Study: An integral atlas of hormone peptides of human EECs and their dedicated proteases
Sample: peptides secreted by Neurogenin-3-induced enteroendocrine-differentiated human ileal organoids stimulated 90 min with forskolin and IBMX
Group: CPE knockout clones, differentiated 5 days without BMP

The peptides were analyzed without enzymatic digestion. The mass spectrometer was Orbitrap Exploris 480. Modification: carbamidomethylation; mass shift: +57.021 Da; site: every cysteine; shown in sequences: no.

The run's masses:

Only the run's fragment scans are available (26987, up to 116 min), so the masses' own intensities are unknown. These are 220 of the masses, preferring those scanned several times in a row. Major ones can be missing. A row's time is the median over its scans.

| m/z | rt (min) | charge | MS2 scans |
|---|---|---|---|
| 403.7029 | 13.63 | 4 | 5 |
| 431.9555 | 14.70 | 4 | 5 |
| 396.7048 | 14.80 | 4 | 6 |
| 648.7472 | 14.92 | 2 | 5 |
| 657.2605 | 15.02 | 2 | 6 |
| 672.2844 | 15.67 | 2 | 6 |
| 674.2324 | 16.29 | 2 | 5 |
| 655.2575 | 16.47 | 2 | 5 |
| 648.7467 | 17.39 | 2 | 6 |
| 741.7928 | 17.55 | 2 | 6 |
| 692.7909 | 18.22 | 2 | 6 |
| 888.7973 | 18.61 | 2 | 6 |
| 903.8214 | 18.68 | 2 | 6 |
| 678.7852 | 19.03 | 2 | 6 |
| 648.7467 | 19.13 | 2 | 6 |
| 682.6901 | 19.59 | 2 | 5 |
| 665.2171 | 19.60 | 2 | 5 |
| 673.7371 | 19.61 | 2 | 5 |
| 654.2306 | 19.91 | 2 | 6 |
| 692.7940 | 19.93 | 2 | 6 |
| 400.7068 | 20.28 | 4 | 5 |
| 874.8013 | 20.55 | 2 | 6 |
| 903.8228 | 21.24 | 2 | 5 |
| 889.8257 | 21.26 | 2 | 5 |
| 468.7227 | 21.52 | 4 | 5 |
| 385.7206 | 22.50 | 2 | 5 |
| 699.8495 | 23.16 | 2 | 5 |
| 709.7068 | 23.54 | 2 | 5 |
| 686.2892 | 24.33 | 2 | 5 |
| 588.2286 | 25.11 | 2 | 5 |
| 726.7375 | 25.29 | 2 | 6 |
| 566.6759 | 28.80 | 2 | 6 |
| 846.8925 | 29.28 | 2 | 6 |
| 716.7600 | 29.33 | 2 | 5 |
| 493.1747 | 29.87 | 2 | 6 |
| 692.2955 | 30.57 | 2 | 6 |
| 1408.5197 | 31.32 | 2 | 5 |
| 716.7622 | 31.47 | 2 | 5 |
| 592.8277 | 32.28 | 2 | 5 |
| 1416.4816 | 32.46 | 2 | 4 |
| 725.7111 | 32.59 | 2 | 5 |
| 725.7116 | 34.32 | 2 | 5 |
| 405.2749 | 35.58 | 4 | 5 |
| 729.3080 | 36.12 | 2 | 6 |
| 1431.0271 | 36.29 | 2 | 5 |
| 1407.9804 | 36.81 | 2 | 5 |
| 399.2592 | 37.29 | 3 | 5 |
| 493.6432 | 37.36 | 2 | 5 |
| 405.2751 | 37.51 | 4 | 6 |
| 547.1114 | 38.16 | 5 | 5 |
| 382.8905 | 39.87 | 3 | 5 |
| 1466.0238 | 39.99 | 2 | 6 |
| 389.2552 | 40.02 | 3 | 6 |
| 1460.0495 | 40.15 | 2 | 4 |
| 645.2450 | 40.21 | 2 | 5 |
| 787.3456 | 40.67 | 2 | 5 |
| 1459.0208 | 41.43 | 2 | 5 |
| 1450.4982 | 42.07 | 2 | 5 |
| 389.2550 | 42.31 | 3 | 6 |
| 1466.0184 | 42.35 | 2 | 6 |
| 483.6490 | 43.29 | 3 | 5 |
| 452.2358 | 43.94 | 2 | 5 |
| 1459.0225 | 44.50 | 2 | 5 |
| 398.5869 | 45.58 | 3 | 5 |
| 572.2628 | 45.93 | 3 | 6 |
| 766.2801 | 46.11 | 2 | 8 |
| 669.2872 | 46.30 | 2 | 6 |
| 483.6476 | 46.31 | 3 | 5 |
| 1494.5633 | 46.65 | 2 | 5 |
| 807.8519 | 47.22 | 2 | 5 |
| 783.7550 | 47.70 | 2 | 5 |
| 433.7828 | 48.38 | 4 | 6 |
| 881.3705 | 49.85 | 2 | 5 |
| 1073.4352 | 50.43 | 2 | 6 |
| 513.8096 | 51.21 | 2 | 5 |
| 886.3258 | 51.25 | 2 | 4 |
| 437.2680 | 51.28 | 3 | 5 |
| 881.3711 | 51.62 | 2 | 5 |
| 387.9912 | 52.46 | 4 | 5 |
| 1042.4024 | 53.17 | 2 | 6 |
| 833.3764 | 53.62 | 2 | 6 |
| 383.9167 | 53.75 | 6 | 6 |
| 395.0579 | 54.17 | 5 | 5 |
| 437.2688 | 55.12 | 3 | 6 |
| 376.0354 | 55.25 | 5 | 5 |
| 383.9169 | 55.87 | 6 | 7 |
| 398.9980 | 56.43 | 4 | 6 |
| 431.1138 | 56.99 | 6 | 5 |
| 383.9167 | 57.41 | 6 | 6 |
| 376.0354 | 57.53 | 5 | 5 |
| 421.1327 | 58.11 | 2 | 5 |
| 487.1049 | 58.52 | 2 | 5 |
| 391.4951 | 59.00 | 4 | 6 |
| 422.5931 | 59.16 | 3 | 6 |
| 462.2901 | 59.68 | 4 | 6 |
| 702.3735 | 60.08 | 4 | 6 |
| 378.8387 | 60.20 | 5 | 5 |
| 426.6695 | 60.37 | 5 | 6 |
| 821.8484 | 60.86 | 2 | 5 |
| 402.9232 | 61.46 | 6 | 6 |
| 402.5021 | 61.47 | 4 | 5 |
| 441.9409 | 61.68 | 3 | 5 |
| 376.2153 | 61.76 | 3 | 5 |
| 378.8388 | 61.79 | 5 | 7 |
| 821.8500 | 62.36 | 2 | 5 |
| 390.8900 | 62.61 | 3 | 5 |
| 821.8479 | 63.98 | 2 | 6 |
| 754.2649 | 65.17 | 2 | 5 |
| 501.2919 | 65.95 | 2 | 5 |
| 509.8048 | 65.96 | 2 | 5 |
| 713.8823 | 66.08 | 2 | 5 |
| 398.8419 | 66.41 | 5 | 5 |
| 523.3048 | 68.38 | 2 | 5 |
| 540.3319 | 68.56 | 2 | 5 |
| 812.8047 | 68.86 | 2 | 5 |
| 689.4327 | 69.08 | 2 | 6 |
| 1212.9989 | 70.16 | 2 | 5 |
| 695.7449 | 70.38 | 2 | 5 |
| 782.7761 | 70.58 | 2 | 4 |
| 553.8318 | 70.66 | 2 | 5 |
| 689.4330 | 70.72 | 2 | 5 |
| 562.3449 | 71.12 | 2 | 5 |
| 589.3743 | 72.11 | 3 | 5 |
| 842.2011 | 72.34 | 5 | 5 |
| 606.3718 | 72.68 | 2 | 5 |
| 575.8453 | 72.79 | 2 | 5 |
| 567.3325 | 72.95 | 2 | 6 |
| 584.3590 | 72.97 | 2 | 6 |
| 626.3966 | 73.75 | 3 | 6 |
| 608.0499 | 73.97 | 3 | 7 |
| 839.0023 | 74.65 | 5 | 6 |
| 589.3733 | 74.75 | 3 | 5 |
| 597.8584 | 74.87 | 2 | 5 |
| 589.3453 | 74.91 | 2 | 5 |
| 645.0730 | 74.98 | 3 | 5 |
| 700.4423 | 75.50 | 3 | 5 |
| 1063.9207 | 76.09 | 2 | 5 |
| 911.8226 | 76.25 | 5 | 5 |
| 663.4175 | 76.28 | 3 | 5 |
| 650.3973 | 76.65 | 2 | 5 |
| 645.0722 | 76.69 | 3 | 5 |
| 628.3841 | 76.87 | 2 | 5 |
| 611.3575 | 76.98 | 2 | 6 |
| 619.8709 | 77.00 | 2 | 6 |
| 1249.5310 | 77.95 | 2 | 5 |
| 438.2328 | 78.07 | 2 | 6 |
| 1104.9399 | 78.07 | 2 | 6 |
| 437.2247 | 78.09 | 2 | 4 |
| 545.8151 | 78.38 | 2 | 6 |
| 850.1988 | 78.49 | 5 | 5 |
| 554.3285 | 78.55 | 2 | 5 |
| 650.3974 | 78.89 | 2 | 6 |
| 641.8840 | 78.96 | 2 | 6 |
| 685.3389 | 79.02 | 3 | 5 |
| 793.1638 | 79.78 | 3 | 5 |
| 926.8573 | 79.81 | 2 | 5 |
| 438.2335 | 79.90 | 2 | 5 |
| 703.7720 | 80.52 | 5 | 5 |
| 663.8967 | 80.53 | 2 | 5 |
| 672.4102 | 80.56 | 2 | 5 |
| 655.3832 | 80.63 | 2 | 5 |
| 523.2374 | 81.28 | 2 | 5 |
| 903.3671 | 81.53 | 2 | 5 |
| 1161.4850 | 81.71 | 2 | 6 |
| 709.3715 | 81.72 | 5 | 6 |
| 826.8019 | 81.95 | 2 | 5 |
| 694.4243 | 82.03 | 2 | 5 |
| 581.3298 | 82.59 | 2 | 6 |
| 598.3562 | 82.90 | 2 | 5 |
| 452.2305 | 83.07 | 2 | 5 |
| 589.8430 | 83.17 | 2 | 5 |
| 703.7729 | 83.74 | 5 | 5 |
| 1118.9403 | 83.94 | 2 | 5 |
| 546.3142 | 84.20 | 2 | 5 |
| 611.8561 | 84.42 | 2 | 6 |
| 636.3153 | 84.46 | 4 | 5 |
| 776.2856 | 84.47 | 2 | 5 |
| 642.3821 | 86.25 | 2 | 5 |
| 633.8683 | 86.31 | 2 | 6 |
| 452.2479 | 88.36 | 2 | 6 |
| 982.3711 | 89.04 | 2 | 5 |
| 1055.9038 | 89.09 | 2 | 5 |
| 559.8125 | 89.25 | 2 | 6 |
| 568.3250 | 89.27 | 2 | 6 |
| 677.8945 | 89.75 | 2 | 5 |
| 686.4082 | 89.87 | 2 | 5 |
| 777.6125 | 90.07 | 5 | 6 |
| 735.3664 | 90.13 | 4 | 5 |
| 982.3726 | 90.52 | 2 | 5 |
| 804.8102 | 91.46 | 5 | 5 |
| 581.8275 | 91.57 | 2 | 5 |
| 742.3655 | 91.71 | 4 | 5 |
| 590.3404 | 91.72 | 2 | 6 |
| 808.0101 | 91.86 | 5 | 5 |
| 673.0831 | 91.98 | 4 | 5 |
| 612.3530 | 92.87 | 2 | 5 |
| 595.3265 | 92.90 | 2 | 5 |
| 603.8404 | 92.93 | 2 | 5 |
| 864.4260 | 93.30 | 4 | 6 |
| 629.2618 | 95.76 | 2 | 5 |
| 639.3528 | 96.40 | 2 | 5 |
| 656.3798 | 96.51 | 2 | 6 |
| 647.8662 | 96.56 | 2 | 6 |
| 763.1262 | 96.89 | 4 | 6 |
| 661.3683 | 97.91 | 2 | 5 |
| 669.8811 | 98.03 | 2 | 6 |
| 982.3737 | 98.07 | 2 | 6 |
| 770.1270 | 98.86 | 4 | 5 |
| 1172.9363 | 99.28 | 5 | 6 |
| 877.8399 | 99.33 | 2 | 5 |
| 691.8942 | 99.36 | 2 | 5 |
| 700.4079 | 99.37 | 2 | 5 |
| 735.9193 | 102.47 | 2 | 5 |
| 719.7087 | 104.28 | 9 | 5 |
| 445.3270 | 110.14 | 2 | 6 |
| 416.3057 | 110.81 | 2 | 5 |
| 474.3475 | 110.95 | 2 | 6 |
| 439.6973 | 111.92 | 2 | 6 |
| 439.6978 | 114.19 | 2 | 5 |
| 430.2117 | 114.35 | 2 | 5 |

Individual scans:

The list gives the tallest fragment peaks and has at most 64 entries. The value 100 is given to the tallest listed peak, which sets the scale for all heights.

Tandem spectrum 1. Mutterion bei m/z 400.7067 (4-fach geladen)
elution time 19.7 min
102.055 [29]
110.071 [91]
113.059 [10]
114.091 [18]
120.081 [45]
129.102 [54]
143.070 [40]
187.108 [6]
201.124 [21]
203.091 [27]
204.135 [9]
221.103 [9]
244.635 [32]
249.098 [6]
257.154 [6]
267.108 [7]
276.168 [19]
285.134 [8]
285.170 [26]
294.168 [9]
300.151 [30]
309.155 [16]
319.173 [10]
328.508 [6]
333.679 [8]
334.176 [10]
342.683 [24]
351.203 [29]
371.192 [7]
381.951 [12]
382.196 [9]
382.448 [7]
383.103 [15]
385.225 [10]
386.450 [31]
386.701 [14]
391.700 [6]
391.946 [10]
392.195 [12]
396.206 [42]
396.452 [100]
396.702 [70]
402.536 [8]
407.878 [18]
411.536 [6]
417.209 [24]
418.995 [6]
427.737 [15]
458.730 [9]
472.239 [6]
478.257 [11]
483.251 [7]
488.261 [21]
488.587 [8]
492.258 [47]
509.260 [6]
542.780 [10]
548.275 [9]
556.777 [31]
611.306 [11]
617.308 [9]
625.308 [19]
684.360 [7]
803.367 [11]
Identified fragments:
mz,ion
204.14,y2
351.20,y3
488.26,y4
244.64,y4^2
617.31,y5
309.16,y5^2
803.37,y7
458.73,y8^2
294.17,b2
285.17,b4^2
684.36,b5
342.68,b5^2
427.74,b7^2
492.26,b8^2
328.51,b8^3
556.78,b9^2
625.31,b10^2
417.21,b10^3
187.11,y2-17
334.18,y3-17
300.15,y5-18^2
276.17,b4-18^2
333.68,b5-18^2
483.25,b8-18^2
396.21,p-18^4
396.45,p-17^4
249.10,internal EH-18
267.11,internal EH
285.13,internal HF
102.06,imm. E
110.07,imm. H
120.08,imm. F
396.70,p-17^4+i
Peptide: HRFKDLGEEHFKG (prob. 0.99)
Source protein: Albumin (ALB, P02769, Bos taurus), a common contaminant

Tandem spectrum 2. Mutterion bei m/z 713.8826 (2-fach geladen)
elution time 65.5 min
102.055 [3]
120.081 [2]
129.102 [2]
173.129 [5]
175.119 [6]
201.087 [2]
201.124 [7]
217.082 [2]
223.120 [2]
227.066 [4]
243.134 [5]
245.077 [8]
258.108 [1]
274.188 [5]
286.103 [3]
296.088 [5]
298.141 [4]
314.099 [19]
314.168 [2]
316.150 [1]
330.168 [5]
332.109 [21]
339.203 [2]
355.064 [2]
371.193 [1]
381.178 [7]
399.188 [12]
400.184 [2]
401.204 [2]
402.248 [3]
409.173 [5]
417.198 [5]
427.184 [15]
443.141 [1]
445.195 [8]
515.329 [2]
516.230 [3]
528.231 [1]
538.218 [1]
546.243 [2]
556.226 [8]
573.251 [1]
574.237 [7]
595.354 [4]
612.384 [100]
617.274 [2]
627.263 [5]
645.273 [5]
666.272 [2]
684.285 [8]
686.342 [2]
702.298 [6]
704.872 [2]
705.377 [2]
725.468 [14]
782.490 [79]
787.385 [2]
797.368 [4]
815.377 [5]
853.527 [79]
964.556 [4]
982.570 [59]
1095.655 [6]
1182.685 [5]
Identified fragments:
mz,ion
175.12,y1
274.19,y2
402.25,y3
515.33,y4
612.38,y5
725.47,y6
782.49,y7
853.53,y8
982.57,y9
1095.66,y10
1182.69,y11
245.08,b2
332.11,b3
445.20,b4
574.24,b5
645.27,b6
702.30,b7
815.38,b8
595.35,y5-17
964.56,y9-18
227.07,b2-18
314.10,b3-18
427.18,b4-18
556.23,b5-18
627.26,b6-18
684.29,b7-18
797.37,b8-18
102.06,a1
217.08,a2
417.20,a4
546.24,a5
787.39,a8
704.87,p-18^2
173.13,internal SL-28
201.09,internal EA
201.12,internal SL
243.13,internal LE
258.11,internal EAG
298.14,internal DSL-18
316.15,internal DSL
330.17,internal SLE
339.20,internal PLQ
371.19,internal LEAG
401.20,internal SLEA
705.38,p-18^2+i
Peptide: EDSLEAGLPLQVR (prob. 0.99)
Source protein: Chromogranin-A (CHGA, P10645)

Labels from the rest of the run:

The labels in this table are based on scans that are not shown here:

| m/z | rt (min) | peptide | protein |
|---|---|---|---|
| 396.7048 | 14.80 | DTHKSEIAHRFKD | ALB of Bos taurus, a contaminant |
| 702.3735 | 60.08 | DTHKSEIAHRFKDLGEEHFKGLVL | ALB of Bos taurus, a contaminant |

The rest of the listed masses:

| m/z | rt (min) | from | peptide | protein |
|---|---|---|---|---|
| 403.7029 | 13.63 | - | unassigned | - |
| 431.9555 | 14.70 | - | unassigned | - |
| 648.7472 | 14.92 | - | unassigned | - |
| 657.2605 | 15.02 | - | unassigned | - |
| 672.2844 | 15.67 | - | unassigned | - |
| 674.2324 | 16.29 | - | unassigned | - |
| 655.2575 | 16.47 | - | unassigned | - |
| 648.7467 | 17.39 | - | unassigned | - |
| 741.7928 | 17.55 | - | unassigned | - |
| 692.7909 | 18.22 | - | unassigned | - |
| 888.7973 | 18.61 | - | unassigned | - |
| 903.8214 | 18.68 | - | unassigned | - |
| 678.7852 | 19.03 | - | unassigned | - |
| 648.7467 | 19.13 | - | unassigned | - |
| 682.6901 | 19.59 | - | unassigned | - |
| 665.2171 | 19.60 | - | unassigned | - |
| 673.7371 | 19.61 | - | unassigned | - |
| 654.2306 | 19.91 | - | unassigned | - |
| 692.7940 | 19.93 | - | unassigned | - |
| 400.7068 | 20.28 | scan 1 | HRFKDLGEEHFKG | ALB of Bos taurus, a contaminant |
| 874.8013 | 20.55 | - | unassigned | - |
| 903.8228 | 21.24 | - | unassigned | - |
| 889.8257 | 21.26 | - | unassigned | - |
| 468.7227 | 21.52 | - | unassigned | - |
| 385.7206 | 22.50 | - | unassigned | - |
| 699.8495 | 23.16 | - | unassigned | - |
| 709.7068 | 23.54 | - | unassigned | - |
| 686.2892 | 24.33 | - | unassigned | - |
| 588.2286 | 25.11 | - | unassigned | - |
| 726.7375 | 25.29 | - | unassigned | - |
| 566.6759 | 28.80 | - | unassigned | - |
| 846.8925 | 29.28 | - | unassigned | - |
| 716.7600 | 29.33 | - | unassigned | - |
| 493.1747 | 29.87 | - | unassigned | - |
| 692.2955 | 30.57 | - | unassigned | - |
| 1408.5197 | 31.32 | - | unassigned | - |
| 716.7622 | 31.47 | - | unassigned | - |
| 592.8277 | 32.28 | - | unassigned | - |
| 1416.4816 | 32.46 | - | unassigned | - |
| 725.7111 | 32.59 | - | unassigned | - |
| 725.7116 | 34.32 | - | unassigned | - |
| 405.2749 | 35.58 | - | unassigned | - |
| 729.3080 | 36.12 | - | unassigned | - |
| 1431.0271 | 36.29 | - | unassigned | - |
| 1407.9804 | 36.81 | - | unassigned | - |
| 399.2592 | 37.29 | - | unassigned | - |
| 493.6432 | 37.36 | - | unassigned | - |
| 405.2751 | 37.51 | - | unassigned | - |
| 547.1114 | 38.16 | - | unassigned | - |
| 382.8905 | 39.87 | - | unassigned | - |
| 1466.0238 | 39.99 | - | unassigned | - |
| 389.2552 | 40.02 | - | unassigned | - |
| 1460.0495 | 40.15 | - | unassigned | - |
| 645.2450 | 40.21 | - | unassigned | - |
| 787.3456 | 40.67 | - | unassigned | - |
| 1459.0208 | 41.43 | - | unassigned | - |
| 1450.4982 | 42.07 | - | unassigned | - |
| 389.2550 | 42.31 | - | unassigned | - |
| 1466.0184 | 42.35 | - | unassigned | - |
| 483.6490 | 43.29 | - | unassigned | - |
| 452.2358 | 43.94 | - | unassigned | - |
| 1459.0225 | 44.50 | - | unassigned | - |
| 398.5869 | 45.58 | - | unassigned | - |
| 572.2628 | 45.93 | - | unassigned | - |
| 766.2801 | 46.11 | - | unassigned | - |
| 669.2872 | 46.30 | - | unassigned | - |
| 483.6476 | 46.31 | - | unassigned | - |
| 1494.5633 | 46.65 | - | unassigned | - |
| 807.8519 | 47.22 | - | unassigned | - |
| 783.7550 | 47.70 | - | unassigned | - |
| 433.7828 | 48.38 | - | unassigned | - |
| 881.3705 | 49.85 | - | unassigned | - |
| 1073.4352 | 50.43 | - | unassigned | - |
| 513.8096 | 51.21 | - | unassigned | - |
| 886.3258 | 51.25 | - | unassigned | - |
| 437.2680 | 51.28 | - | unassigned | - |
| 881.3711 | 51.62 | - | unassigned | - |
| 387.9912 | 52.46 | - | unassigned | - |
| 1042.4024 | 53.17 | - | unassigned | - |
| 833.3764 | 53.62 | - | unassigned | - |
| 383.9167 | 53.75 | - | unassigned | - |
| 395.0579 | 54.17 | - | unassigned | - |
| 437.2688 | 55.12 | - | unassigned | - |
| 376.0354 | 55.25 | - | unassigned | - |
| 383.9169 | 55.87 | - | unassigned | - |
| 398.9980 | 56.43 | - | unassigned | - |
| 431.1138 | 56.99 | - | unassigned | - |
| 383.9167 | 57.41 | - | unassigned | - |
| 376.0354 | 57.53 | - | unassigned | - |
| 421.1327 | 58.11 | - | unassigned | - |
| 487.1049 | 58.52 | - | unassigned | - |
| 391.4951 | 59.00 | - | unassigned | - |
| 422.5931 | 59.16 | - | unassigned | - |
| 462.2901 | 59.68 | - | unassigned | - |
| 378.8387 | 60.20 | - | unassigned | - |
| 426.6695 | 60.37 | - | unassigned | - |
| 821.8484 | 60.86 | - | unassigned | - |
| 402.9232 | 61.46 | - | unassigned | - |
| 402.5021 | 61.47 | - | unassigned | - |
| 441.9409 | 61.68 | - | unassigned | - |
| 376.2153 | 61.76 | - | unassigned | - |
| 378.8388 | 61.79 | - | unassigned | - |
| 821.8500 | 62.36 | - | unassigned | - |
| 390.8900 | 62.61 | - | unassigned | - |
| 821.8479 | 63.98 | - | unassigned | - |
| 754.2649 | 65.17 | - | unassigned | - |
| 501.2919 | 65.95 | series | probably an ethoxylated polymer, one of a series with steps of C2H4O | - |
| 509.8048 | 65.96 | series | probably an ethoxylated polymer, one of a series with steps of C2H4O | - |
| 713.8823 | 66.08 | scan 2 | EDSLEAGLPLQVR | CHGA |
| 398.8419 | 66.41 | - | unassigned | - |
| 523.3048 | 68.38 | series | probably an ethoxylated polymer, one of a series with steps of C2H4O | - |
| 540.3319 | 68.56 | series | probably an ethoxylated polymer, one of a series with steps of C2H4O | - |
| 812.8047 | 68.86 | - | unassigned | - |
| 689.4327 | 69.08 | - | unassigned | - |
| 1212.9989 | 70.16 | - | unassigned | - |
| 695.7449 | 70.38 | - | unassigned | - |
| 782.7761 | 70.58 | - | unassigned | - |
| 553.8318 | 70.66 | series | probably an ethoxylated polymer, one of a series with steps of C2H4O | - |
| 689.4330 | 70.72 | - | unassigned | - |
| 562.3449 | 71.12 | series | probably an ethoxylated polymer, one of a series with steps of C2H4O | - |
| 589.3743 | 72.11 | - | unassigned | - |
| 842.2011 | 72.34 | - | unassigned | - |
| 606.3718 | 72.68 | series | probably an ethoxylated polymer, one of a series with steps of C2H4O | - |
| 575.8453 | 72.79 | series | probably an ethoxylated polymer, one of a series with steps of C2H4O | - |
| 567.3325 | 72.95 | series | probably an ethoxylated polymer, one of a series with steps of C2H4O | - |
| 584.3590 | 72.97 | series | probably an ethoxylated polymer, one of a series with steps of C2H4O | - |
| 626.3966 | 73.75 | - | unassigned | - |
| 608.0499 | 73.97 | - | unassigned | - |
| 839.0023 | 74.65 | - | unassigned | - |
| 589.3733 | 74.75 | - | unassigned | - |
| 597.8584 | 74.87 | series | probably an ethoxylated polymer, one of a series with steps of C2H4O | - |
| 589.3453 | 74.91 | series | probably an ethoxylated polymer, one of a series with steps of C2H4O | - |
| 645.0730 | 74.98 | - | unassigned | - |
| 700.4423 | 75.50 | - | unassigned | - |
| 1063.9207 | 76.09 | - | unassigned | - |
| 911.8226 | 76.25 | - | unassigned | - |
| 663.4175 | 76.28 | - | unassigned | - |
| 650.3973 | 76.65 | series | probably an ethoxylated polymer, one of a series with steps of C2H4O | - |
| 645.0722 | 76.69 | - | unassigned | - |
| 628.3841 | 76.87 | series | probably an ethoxylated polymer, one of a series with steps of C2H4O | - |
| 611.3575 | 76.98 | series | probably an ethoxylated polymer, one of a series with steps of C2H4O | - |
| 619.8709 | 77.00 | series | probably an ethoxylated polymer, one of a series with steps of C2H4O | - |
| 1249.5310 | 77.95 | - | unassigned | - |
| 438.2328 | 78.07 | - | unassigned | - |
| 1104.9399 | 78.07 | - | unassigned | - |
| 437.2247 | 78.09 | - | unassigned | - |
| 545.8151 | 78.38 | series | probably an ethoxylated polymer, one of a series with steps of C2H4O | - |
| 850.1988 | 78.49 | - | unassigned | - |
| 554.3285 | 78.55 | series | probably an ethoxylated polymer, one of a series with steps of C2H4O | - |
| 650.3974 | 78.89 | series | probably an ethoxylated polymer, one of a series with steps of C2H4O | - |
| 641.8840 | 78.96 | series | probably an ethoxylated polymer, one of a series with steps of C2H4O | - |
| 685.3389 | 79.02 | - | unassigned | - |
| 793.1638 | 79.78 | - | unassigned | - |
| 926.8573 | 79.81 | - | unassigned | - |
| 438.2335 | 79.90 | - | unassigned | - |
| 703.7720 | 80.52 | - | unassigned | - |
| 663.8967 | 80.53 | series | probably an ethoxylated polymer, one of a series with steps of C2H4O | - |
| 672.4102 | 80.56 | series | probably an ethoxylated polymer, one of a series with steps of C2H4O | - |
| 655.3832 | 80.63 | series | probably an ethoxylated polymer, one of a series with steps of C2H4O | - |
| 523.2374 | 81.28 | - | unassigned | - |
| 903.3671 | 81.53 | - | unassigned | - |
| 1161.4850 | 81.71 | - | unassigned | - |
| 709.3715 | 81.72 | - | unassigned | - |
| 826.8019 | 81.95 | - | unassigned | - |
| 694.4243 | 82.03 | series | probably an ethoxylated polymer, one of a series with steps of C2H4O | - |
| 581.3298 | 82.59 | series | probably an ethoxylated polymer, one of a series with steps of C2H4O | - |
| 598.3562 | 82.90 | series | probably an ethoxylated polymer, one of a series with steps of C2H4O | - |
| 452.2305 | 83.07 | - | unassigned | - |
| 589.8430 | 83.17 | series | probably an ethoxylated polymer, one of a series with steps of C2H4O | - |
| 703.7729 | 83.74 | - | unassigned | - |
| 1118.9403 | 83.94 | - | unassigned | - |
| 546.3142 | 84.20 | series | probably an ethoxylated polymer, one of a series with steps of C2H4O | - |
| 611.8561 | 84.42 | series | probably an ethoxylated polymer, one of a series with steps of C2H4O | - |
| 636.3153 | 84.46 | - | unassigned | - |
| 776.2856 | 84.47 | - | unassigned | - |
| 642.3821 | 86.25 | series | probably an ethoxylated polymer, one of a series with steps of C2H4O | - |
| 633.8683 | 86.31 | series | probably an ethoxylated polymer, one of a series with steps of C2H4O | - |
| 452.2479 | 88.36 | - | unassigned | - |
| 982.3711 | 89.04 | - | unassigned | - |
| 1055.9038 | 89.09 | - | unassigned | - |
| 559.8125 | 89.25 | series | probably an ethoxylated polymer, one of a series with steps of C2H4O | - |
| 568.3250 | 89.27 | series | probably an ethoxylated polymer, one of a series with steps of C2H4O | - |
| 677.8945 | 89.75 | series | probably an ethoxylated polymer, one of a series with steps of C2H4O | - |
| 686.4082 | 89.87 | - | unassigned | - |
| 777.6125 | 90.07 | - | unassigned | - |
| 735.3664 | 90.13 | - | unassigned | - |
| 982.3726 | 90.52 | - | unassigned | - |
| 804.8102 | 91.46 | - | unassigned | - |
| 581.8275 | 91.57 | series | probably an ethoxylated polymer, one of a series with steps of C2H4O | - |
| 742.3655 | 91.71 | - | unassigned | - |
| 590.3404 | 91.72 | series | probably an ethoxylated polymer, one of a series with steps of C2H4O | - |
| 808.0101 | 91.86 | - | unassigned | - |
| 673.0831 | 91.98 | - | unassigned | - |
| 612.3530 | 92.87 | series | probably an ethoxylated polymer, one of a series with steps of C2H4O | - |
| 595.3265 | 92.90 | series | probably an ethoxylated polymer, one of a series with steps of C2H4O | - |
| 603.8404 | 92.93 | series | probably an ethoxylated polymer, one of a series with steps of C2H4O | - |
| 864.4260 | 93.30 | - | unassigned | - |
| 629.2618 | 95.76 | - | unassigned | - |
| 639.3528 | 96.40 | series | probably an ethoxylated polymer, one of a series with steps of C2H4O | - |
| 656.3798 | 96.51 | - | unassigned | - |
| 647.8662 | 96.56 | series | probably an ethoxylated polymer, one of a series with steps of C2H4O | - |
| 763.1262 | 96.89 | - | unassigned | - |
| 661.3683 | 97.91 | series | probably an ethoxylated polymer, one of a series with steps of C2H4O | - |
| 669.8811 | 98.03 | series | probably an ethoxylated polymer, one of a series with steps of C2H4O | - |
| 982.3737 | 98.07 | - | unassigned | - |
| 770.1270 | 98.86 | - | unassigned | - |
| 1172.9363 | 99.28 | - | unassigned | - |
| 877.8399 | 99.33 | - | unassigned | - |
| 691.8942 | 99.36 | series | probably an ethoxylated polymer, one of a series with steps of C2H4O | - |
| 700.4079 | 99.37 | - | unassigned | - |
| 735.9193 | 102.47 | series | probably an ethoxylated polymer, one of a series with steps of C2H4O | - |
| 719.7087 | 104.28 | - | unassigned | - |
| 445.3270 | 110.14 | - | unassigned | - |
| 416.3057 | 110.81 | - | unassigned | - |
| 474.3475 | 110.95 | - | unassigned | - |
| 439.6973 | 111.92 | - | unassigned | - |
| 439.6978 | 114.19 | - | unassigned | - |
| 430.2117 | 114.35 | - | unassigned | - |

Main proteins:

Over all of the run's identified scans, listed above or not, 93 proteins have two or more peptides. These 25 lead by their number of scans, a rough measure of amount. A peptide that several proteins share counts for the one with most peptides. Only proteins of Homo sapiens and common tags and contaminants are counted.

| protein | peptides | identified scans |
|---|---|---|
| Chromogranin-A (CHGA, P10645) | 220 | 305 |
| Albumin (ALB, P02769, Bos taurus), a common contaminant | 114 | 181 |
| Keratin, type II cytoskeletal 8 (KRT8, P05787) | 65 | 69 |
| Secretogranin-1 (CHGB, P05060) | 51 | 68 |
| Pyruvate kinase PKM (PKM, P14618) | 31 | 32 |
| Neuroendocrine protein 7B2 (SCG5, P05408) | 19 | 26 |
| Glyceraldehyde-3-phosphate dehydrogenase (GAPDH, P04406) | 19 | 24 |
| Insulin (INS, P01308) | 13 | 16 |
| ProSAAS (PCSK1N, Q9UHG2) | 10 | 16 |
| Large ribosomal subunit protein uL18 (RPL5, P46777) | 15 | 15 |
| Keratin, type I cytoskeletal 18 (KRT18, P05783) | 12 | 13 |
| Actin, cytoplasmic 2 (ACTG1, P63261) | 10 | 12 |
| Neuroendocrine convertase 1 (PCSK1, P29120) | 9 | 11 |
| Somatostatin (SST, P61278) | 10 | 10 |
| Retinoic acid-induced protein 3 (GPRC5A, Q8NFJ5) | 7 | 10 |
| Phosphoglycerate kinase 1 (PGK1, P00558) | 9 | 9 |
| Beta-1,3-N-acetylglucosaminyltransferase lunatic fringe (LFNG, Q8NES3) | 6 | 9 |
| Histone H1.4 (H1-4, P10412) | 7 | 8 |
| Desmoglein-2 (DSG2, Q14126) | 6 | 7 |
| Small ribosomal subunit protein uS17 (RPS11, P62280) | 6 | 7 |
| Large ribosomal subunit protein uL30 (RPL7, P18124) | 5 | 7 |
| Catalase (CAT, P00432, Bos taurus), a common contaminant | 5 | 7 |
| Cofilin-1 (CFL1, P23528) | 4 | 7 |
| Heat shock protein HSP 90-beta (HSP90AB1, P08238) | 6 | 6 |
| Large ribosomal subunit protein eL8 (RPL7A, P62424) | 6 | 6 |